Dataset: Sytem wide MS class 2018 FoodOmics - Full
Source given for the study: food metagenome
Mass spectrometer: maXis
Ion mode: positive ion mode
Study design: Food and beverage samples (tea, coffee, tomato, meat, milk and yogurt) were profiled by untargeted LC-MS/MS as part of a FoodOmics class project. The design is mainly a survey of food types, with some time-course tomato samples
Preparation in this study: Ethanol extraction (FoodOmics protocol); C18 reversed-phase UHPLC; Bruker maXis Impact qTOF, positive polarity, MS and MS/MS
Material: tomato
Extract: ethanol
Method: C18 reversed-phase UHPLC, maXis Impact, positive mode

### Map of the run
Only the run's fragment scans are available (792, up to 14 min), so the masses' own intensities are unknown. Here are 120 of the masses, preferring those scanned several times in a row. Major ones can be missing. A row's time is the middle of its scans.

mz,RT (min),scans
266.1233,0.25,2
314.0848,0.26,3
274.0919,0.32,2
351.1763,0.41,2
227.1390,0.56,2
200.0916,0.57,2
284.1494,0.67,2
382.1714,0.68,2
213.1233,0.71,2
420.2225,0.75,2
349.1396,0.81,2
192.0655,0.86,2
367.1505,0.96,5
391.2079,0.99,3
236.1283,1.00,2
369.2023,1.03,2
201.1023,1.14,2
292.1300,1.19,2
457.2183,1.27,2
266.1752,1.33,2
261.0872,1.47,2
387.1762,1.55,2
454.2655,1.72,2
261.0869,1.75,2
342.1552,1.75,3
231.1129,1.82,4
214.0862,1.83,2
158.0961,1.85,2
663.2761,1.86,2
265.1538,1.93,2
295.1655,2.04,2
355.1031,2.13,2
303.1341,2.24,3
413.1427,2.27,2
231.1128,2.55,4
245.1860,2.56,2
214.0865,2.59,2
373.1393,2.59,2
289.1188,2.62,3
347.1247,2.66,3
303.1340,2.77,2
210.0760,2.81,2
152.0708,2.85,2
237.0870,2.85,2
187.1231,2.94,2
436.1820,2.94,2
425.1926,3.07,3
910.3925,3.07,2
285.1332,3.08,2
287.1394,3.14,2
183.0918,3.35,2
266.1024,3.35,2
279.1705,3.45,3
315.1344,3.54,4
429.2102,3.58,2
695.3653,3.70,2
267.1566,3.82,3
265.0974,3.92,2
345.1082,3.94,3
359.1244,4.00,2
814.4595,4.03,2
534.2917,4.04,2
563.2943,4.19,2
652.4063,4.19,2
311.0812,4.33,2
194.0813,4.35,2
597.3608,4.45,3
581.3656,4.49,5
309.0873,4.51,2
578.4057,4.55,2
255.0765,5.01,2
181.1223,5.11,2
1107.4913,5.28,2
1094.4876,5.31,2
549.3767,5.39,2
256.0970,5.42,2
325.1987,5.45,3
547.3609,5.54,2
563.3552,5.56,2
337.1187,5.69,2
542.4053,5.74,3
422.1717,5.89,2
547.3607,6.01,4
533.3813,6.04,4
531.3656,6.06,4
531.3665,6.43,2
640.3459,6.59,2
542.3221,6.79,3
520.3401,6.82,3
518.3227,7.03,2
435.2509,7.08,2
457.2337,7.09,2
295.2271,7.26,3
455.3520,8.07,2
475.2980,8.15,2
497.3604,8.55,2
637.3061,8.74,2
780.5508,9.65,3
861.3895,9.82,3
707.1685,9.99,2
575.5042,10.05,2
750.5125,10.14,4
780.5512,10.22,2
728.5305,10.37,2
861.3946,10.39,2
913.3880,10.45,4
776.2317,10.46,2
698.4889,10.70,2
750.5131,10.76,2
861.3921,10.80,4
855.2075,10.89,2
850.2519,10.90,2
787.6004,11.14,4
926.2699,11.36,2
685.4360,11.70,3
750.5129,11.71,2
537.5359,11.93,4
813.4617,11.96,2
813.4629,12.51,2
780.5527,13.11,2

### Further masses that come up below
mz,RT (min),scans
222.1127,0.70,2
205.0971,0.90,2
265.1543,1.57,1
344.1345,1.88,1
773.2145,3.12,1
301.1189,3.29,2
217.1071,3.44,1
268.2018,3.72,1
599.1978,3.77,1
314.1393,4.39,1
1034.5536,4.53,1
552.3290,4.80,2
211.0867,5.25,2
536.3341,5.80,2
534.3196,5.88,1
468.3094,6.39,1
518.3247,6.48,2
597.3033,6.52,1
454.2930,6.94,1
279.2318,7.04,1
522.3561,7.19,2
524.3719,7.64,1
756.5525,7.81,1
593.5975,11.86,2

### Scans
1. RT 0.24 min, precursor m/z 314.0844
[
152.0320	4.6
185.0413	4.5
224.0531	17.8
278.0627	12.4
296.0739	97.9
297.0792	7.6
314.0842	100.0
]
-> [M+Na]+ of C11H17NO8; a weak lead is N-Fructosyl pyroglutamate, O=C(O)C1CCC(=O)N1CC1(O)OC(CO)C(O)C1O or something close to it. Estimated probability 0.54.
Possible structures for C11H17NO8 [M+Na]+ (probability):
N-Fructosyl pyroglutamate, O=C(O)C1CCC(=O)N1CC1(O)OC(CO)C(O)C1O, p=0.18
O=C(O)C1CCC(=O)N1CC1(O)OCC(O)C(O)C1O, p=0.09
none of these, p=0.73
Fragment ions:
314.0842 C11H17NNaO8+ (precursor)
296.0739 C11H15NNaO7+ (H2O lost)
224.0531 C8H11NNaO5+ (C3H6O3 lost)
185.0413 C6H10NaO5+
152.0320 C5H7NNaO3+

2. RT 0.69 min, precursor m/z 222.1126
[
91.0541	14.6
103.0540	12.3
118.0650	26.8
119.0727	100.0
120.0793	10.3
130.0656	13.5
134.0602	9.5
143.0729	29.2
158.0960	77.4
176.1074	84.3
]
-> [M+H]+ of C12H15NO3; best candidate, uncertain: 2-(2-oxopropylamino)-3-phenylpropanoic acid, CC(=O)CNC(Cc1ccccc1)C(=O)O. Estimated probability 0.63.
Possible structures for C12H15NO3 [M+H]+ (probability):
2-(2-oxopropylamino)-3-phenylpropanoic acid, CC(=O)CNC(Cc1ccccc1)C(=O)O, p=0.63
none of these, p=0.37
Fragment ions:
176.1074 C11H14NO+ (CH2O2 lost)
158.0960 C11H12N+ (CH2O2 + H2O lost)
143.0729 C10H9N+•
134.0602 C8H8NO+ (C4H8O2 lost)
130.0656 C9H8N+ (C3H8O3 lost)
119.0727 C8H9N+•
118.0650 C8H8N+
103.0540 C8H7+
91.0541 C7H7+

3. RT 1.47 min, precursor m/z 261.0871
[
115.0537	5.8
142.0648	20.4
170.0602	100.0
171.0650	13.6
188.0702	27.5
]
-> [M+H]+ of C13H12N2O4; best candidate, uncertain: O=C(O)C1Cc2c([nH]c3ccccc23)C(C(=O)O)N1. Estimated probability 0.59.
Possible structures for C13H12N2O4 [M+H]+ (probability):
O=C(O)C1Cc2c([nH]c3ccccc23)C(C(=O)O)N1, p=0.59
none of these, p=0.41
Fragment ions:
188.0702 C11H10NO2+ (C2H3NO2 lost)
170.0602 C11H8NO+ (C2H5NO3 lost)
142.0648 C10H8N+
115.0537 C9H7+

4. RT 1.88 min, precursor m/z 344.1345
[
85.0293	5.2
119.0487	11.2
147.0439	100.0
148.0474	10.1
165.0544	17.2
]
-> [M+NH4]+ of C15H18O8; a weak lead is Coumaroyl Hexoside, O=C(C=Cc1ccc(O)cc1)OC1OC(CO)C(O)C(O)C1O or something close to it. Estimated probability 0.56. Class: Cinnamic acids and derivatives.
Fragment ions:
165.0544 C9H9O3+
147.0439 C9H7O2+
119.0487 C8H7O+
85.0293 C4H5O2+

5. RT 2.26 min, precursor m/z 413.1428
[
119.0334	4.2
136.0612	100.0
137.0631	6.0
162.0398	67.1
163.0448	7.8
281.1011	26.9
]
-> C15H20N6O8, seen as [M+H]+. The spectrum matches N6-Threonylcarbamoyladenosine, CC(O)C(NC(=O)Nc1ncnc2c1ncn2C1OC(CO)C(O)C1O)C(=O)O (MSI level 2).
Fragment ions:
162.0398 C5H8NO5+
119.0334 C4H7O4+

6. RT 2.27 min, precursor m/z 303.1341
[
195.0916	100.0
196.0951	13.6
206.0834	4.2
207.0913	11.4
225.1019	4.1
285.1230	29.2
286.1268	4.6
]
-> [M+H]+ of C16H18N2O4; best candidate, uncertain: Aspergillspin B, OCC(O)C(O)CC(O)c1nccc2c1[nH]c1ccccc12. Estimated probability 0.63.
Possible structures for C16H18N2O4 [M+H]+ (probability):
Aspergillspin B, OCC(O)C(O)CC(O)c1nccc2c1[nH]c1ccccc12, p=0.63
none of these, p=0.37
Fragment ions:
285.1230 C16H17N2O3+ (H2O lost)
225.1019 C14H13N2O+ (C2H6O3 lost)
207.0913 C14H11N2+
195.0916 C13H11N2+

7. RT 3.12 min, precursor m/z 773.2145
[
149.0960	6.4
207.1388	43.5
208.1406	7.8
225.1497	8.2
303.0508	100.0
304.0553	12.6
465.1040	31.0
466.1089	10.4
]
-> [M+H]+ of C33H40O21; a weak lead is CC1OC(OCC2OC(Oc3cc(O)c4c(=O)c(OC5OC(CO)C(O)C(O)C5O)c(-c5ccc(O)c(O)c5)oc4c3)C(O)C(O)C2O)C(O)C(O)C1O or something close to it. Estimated probability 0.52. Class: Flavonoids.
Fragment ions:
465.1040 C21H21O12+
303.0508 C15H11O7+
207.1388 C13H19O2+
149.0960 C10H13O+

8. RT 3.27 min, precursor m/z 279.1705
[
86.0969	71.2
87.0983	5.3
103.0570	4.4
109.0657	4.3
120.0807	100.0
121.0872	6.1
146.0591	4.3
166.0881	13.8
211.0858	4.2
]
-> H-Leu-Phe-OH, C15H22N2O3, [M+H]+, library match (level 2). SMILES O=C(NC(Cc1ccccc1)C(=O)O)C(N)CC(C)C Stereochemistry is not determined.
Fragment ions:
120.0807 C8H10N+
86.0969 C5H12N+

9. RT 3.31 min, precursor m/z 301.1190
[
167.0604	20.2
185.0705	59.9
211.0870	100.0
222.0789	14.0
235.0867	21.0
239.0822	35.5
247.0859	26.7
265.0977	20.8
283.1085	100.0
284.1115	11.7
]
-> [M+H]+ of C16H16N2O4; best candidate, uncertain: 3,4,5-trihydroxy-1-(9H-pyrido[3,4-b]indol-1-yl)pentan-1-one, O=C(CC(O)C(O)CO)c1nccc2c1[nH]c1ccccc12. Estimated probability 0.53. Class: Harmala alkaloids.
Possible structures for C16H16N2O4 [M+H]+ (probability):
3,4,5-trihydroxy-1-(9H-pyrido[3,4-b]indol-1-yl)pentan-1-one, O=C(CC(O)C(O)CO)c1nccc2c1[nH]c1ccccc12, p=0.53
none of these, p=0.47
Fragment ions:
283.1085 C16H15N2O3+ (H2O lost)
265.0977 C16H13N2O2+ (2 H2O lost)
247.0859 C16H11N2O+ (3 H2O lost)
239.0822 C14H11N2O2+ (C2H6O2 lost)
235.0867 C15H11N2O+
222.0789 C14H10N2O+•
211.0870 C13H11N2O+ (C3H6O3 lost)
185.0705 C11H9N2O+
167.0604 C11H7N2+

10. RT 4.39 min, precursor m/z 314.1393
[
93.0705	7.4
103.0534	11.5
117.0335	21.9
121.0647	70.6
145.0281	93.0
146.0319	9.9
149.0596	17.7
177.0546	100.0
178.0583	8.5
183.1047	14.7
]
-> [M+H]+, C18H19NO4, COc1cc(C=CC(=O)NCCc2ccc(O)cc2)ccc1O, feruloyltyramine [level 2].
Fragment ions:
177.0546 C10H9O3+ feruloyl acylium
149.0596 C9H9O2+ (*C=Cc1ccc(O)c(OC)c1)
145.0281 C9H5O2+
121.0647 C8H9O+ (*CCc1ccc(O)cc1)
117.0335 C8H5O+
103.0534 C8H7+
93.0705 C7H9+

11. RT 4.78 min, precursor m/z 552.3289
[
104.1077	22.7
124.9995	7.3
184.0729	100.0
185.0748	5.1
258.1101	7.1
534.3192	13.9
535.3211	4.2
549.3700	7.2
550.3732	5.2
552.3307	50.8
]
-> A weak lead: LPC 18:2;O2, C26H50NO9P, [M+H]+. Estimated probability 0.73.
Fragment ions:
552.3307 C26H51NO9P+ (precursor)
534.3192 C26H49NO8P+ (H2O lost)
258.1101 C8H21NO6P+
184.0729 C5H15NO4P+
124.9995 C2H6O4P+
104.1077 C5H14NO+

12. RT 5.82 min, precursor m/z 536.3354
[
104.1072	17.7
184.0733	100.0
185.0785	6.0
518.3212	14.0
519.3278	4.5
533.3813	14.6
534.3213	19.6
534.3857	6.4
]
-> A weak lead: LPC 18:2;O, C26H50NO8P, [M+H]+. Estimated probability 0.89.
Fragment ions:
184.0733 C5H15NO4P+
104.1072 C5H14NO+

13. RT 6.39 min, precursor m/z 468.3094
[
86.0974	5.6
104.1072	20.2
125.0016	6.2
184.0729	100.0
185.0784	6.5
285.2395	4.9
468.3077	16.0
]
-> Fragments are those of a lysophosphatidylcholine. Mass fits LPC 14:0, C22H46NO7P, as [M+H]+. Branching and the place of the chain on the backbone are not determined.
Fragment ions:
468.3077 C22H47NO7P+ (precursor)
184.0729 C5H15NO4P+
104.1072 C5H14NO+

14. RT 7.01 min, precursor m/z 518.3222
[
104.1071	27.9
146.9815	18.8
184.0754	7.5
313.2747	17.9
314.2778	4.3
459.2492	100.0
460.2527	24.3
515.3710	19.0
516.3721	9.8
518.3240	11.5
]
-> [M+Na]+ of C24H50NO7P. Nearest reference: LPC 16:0; the fit is partial. The spectrum gives chain length, not branching or attachment site.
Fragment ions:
518.3240 C24H50NNaO7P+ (precursor)
459.2492 C21H41NaO7P+ (C3H9N lost)
313.2747 C19H37O3+
146.9815 C2H5NaO4P+
104.1071 C5H14NO+

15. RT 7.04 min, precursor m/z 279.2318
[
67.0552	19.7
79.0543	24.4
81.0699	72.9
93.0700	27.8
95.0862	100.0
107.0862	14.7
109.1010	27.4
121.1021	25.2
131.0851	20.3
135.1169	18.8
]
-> Likely the lipid FA 18:3 (C18H30O2, [M+H]+). Estimated probability 0.81.
Fragment ions:
135.1169 C10H15+
131.0851 C10H11+
121.1021 C9H13+
109.1010 C8H13+
107.0862 C8H11+
95.0862 C7H11+
93.0700 C7H9+
81.0699 C6H9+
79.0543 C6H7+

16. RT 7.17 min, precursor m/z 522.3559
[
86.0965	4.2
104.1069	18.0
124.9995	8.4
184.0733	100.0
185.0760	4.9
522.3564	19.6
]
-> Lipid: LPC 18:1 (C26H52NO7P, [M+H]+). Double-bond position and branching are not determined.
Fragment ions:
522.3564 C26H53NO7P+ (precursor)
184.0733 C5H15NO4P+
124.9995 C2H6O4P+
104.1069 C5H14NO+
86.0965 C5H12N+

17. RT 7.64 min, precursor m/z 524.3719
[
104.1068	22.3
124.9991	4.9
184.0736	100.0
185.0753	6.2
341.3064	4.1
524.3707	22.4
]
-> [M+H]+ of LPC 18:0, C26H54NO7P (rule-based lipid annotation).
Fragment ions:
524.3707 C26H55NO7P+ (precursor)
341.3064 C21H41O3+
184.0736 C5H15NO4P+
124.9991 C2H6O4P+
104.1068 C5H14NO+

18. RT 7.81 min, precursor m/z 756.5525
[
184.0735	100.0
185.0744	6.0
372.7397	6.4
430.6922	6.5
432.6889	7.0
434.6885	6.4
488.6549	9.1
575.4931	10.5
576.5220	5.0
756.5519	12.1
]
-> Level 3: PC 34:3 | C42H78NO8P | [M+H]+.
Fragment ions:
756.5519 C42H79NO8P+ (precursor)
184.0735 C5H15NO4P+

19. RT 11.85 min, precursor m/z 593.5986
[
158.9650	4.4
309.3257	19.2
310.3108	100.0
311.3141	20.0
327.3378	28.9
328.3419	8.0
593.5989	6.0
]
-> [M+H]+ of C38H76N2O2; probably CCCCCCCCCCCCCCCCCC(=O)NCCNC(=O)CCCCCCCCCCCCCCCCC or a near isomer. Estimated probability 0.75.
Fragment ions:
593.5989 C38H77N2O2+ (precursor)
327.3378 C20H43N2O+
310.3108 C20H40NO+
309.3257 C20H41N2+

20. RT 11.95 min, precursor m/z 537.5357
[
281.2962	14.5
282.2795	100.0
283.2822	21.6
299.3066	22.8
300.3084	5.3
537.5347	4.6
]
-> [M+H]+ of C34H68N2O2; a weak lead is N-[2-(hexadecanoylamino)ethyl]hexadecanamide, CCCCCCCCCCCCCCCC(=O)NCCNC(=O)CCCCCCCCCCCCCCC or something close to it. Estimated probability 0.68.
Fragment ions:
537.5347 C34H69N2O2+ (precursor)
299.3066 C18H39N2O+
282.2795 C18H36NO+
281.2962 C18H37N2+

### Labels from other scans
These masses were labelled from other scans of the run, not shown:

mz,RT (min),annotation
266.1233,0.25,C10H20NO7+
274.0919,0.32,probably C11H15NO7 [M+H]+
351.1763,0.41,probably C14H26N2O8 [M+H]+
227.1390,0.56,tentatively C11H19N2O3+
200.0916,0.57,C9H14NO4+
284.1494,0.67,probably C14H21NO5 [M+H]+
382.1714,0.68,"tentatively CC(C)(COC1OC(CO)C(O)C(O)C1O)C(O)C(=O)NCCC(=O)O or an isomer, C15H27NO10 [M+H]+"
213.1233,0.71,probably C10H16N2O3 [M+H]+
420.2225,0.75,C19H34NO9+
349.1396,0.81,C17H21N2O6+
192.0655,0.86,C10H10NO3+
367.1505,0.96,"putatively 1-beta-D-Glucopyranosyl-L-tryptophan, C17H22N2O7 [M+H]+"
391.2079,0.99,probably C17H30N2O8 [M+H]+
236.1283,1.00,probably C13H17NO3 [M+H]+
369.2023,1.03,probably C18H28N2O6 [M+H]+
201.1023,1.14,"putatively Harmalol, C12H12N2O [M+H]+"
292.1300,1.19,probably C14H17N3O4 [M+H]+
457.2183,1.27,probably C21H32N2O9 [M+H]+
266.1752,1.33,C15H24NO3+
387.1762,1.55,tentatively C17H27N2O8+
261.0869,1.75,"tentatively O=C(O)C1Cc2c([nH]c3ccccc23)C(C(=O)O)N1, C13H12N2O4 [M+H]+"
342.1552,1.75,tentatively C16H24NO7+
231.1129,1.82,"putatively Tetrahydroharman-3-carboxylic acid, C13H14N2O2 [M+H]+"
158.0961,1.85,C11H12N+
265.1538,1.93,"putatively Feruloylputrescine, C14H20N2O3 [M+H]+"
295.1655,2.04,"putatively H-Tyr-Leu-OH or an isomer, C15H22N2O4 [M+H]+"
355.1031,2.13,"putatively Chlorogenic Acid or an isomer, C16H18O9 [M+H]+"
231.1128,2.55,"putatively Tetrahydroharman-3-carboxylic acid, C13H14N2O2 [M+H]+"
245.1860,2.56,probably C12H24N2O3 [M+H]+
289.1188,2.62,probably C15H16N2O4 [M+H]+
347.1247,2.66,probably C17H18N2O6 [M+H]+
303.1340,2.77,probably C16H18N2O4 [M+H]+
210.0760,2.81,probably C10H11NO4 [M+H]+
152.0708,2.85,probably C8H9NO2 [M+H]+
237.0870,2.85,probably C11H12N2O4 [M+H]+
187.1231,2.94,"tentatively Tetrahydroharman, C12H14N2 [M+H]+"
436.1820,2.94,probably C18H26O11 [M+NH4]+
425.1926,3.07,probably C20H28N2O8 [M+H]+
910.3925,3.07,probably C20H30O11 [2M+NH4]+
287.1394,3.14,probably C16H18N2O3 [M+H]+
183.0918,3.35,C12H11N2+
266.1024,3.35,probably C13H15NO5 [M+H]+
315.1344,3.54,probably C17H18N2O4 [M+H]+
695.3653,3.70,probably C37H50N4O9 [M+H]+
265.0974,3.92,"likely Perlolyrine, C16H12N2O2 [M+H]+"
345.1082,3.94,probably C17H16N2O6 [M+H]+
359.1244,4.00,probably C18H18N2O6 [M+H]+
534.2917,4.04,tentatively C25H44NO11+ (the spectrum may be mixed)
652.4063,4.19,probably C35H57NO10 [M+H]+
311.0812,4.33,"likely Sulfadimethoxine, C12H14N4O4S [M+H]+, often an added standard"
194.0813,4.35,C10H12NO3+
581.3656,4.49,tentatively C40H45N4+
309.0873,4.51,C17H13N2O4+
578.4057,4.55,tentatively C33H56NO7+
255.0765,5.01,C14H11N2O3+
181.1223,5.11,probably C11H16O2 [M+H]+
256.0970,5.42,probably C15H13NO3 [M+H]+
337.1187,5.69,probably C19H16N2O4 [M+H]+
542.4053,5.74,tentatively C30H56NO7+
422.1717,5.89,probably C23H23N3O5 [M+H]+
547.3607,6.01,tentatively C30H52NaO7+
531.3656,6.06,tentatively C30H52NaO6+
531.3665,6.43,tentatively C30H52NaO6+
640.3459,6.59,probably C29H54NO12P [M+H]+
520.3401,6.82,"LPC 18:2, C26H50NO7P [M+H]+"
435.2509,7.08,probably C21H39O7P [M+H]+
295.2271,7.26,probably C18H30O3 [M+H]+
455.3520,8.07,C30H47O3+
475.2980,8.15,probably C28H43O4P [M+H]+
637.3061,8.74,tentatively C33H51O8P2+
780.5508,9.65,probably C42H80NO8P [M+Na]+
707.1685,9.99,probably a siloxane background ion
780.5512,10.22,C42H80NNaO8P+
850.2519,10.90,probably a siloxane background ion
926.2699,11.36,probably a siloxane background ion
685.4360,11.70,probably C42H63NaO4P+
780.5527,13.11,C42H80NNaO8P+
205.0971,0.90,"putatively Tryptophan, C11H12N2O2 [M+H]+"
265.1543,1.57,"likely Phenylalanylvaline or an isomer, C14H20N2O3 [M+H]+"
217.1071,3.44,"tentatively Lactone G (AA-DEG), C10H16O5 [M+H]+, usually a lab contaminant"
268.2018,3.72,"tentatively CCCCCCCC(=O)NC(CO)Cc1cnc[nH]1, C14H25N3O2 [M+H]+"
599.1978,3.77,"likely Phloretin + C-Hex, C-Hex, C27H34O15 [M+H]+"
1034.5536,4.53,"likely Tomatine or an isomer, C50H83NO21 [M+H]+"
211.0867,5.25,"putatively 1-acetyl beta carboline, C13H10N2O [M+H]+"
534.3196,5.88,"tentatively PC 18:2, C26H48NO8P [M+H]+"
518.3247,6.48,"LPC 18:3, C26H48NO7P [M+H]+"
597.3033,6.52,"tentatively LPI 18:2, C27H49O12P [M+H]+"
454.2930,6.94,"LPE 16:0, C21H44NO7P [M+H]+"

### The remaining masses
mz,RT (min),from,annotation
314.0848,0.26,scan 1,"tentatively N-Fructosyl pyroglutamate or an isomer, C11H17NO8 [M+Na]+"
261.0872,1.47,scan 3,"tentatively O=C(O)C1Cc2c([nH]c3ccccc23)C(C(=O)O)N1, C13H12N2O4 [M+H]+"
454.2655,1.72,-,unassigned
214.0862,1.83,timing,probably [M+H-NH3]+ of the molecule that gives 231.1129 (putatively Tetrahydroharman-3-carboxylic acid)
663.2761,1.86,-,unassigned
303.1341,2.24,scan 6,"tentatively Aspergillspin B, C16H18N2O4 [M+H]+"
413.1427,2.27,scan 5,"putatively N6-Threonylcarbamoyladenosine, C15H20N6O8 [M+H]+"
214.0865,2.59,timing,probably [M+H-NH3]+ of the molecule that gives 231.1128 (putatively Tetrahydroharman-3-carboxylic acid)
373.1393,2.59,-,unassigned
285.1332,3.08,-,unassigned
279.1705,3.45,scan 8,"putatively H-Leu-Phe-OH or an isomer, C15H22N2O3 [M+H]+"
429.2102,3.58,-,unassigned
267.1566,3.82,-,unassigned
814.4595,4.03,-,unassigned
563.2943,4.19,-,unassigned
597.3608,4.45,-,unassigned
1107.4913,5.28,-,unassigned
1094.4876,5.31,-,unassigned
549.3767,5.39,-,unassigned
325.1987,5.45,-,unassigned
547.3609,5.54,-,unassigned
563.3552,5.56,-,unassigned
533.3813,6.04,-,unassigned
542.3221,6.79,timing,probably [M+Na]+ of the molecule that gives 520.3401 (LPC 18:2)
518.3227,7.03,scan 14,"tentatively LPC 16:0 or an isomer, C24H50NO7P [M+Na]+"
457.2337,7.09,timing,probably [M+Na]+ of the molecule that gives 435.2509 (C21H39O7P)
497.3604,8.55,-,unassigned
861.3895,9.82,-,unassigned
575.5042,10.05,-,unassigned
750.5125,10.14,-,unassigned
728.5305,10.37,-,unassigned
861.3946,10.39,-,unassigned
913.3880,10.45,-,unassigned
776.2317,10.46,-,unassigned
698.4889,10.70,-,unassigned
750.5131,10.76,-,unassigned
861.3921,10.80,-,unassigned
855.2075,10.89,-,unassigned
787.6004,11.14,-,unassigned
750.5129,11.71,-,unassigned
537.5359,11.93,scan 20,"tentatively N-[2-(hexadecanoylamino)ethyl]hexadecanamide or an isomer, C34H68N2O2 [M+H]+, usually a lab contaminant"
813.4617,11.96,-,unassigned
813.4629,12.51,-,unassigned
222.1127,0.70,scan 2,"tentatively 2-(2-oxopropylamino)-3-phenylpropanoic acid, C12H15NO3 [M+H]+"
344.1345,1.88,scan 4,"tentatively Coumaroyl Hexoside or an isomer, C15H18O8 [M+NH4]+"
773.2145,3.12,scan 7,"tentatively CC1OC(OCC2OC(Oc3cc(O)c4c(=O)c(OC5OC(CO)C(O)C(O)C5O)c(-c5ccc(O)c(O)c5)oc4c3)C(O)C(O)C2O)C(O)C(O)C1O or an isomer, C33H40O21 [M+H]+"
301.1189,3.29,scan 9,"tentatively 3,4,5-trihydroxy-1-(9H-pyrido[3,4-b]indol-1-yl)pentan-1-one, C16H16N2O4 [M+H]+"
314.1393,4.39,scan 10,"putatively feruloyltyramine, C18H19NO4 [M+H]+"
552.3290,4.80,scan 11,"tentatively LPC 18:2;O2, C26H50NO9P [M+H]+"
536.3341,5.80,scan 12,"tentatively LPC 18:2;O, C26H50NO8P [M+H]+"
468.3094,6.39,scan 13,"LPC 14:0, C22H46NO7P [M+H]+"
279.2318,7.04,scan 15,"likely FA 18:3, C18H30O2 [M+H]+"
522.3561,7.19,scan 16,"LPC 18:1, C26H52NO7P [M+H]+"
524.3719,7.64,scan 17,"LPC 18:0, C26H54NO7P [M+H]+"
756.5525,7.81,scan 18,"PC 34:3, C42H78NO8P [M+H]+"
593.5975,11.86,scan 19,"likely CCCCCCCCCCCCCCCCCC(=O)NCCNC(=O)CCCCCCCCCCCCCCCCC or an isomer, C38H76N2O2 [M+H]+, usually a lab contaminant"

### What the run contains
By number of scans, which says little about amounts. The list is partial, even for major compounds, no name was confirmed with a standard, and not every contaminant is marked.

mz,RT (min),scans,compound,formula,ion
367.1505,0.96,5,putatively 1-beta-D-Glucopyranosyl-L-tryptophan,C17H22N2O7,[M+H]+
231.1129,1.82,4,putatively Tetrahydroharman-3-carboxylic acid,C13H14N2O2,[M+H]+
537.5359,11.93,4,"tentatively N-[2-(hexadecanoylamino)ethyl]hexadecanamide or an isomer, usually a lab contaminant",C34H68N2O2,[M+H]+
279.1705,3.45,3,putatively H-Leu-Phe-OH or an isomer,C15H22N2O3,[M+H]+
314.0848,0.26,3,tentatively N-Fructosyl pyroglutamate or an isomer,C11H17NO8,[M+Na]+
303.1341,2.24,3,tentatively Aspergillspin B,C16H18N2O4,[M+H]+
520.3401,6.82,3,LPC 18:2,C26H50NO7P,[M+H]+
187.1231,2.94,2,tentatively Tetrahydroharman,C12H14N2,[M+H]+
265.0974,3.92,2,likely Perlolyrine,C16H12N2O2,[M+H]+
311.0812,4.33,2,"likely Sulfadimethoxine, often an added standard",C12H14N4O4S,[M+H]+
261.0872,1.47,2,tentatively O=C(O)C1Cc2c([nH]c3ccccc23)C(C(=O)O)N1,C13H12N2O4,[M+H]+
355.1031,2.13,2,putatively Chlorogenic Acid or an isomer,C16H18O9,[M+H]+
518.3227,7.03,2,tentatively LPC 16:0 or an isomer,C24H50NO7P,[M+Na]+
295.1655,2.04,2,putatively H-Tyr-Leu-OH or an isomer,C15H22N2O4,[M+H]+
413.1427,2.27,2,putatively N6-Threonylcarbamoyladenosine,C15H20N6O8,[M+H]+
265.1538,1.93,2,putatively Feruloylputrescine,C14H20N2O3,[M+H]+
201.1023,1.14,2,putatively Harmalol,C12H12N2O,[M+H]+
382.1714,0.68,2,tentatively CC(C)(COC1OC(CO)C(O)C(O)C1O)C(O)C(=O)NCCC(=O)O or an isomer,C15H27NO10,[M+H]+
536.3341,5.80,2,tentatively LPC 18:2;O,C26H50NO8P,[M+H]+
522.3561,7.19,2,LPC 18:1,C26H52NO7P,[M+H]+
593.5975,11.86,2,"likely CCCCCCCCCCCCCCCCCC(=O)NCCNC(=O)CCCCCCCCCCCCCCCCC or an isomer, usually a lab contaminant",C38H76N2O2,[M+H]+
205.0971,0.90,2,putatively Tryptophan,C11H12N2O2,[M+H]+
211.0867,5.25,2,putatively 1-acetyl beta carboline,C13H10N2O,[M+H]+
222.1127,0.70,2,tentatively 2-(2-oxopropylamino)-3-phenylpropanoic acid,C12H15NO3,[M+H]+
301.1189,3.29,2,"tentatively 3,4,5-trihydroxy-1-(9H-pyrido[3,4-b]indol-1-yl)pentan-1-one",C16H16N2O4,[M+H]+
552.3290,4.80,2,tentatively LPC 18:2;O2,C26H50NO9P,[M+H]+
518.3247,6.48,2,LPC 18:3,C26H48NO7P,[M+H]+
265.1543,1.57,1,likely Phenylalanylvaline or an isomer,C14H20N2O3,[M+H]+
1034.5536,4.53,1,likely Tomatine or an isomer,C50H83NO21,[M+H]+
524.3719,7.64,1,LPC 18:0,C26H54NO7P,[M+H]+
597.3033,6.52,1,tentatively LPI 18:2,C27H49O12P,[M+H]+
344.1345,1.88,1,tentatively Coumaroyl Hexoside or an isomer,C15H18O8,[M+NH4]+
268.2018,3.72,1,tentatively CCCCCCCC(=O)NC(CO)Cc1cnc[nH]1,C14H25N3O2,[M+H]+
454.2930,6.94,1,LPE 16:0,C21H44NO7P,[M+H]+
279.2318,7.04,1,likely FA 18:3,C18H30O2,[M+H]+
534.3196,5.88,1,tentatively PC 18:2,C26H48NO8P,[M+H]+
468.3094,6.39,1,LPC 14:0,C22H46NO7P,[M+H]+
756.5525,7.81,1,PC 34:3,C42H78NO8P,[M+H]+
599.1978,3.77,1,"likely Phloretin + C-Hex, C-Hex",C27H34O15,[M+H]+
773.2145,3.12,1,tentatively CC1OC(OCC2OC(Oc3cc(O)c4c(=O)c(OC5OC(CO)C(O)C(O)C5O)c(-c5ccc(O)c(O)c5)oc4c3)C(O)C(O)C2O)C(O)C(O)C1O or an isomer,C33H40O21,[M+H]+
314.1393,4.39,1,putatively feruloyltyramine,C18H19NO4,[M+H]+
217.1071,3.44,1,"tentatively Lactone G (AA-DEG), usually a lab contaminant",C10H16O5,[M+H]+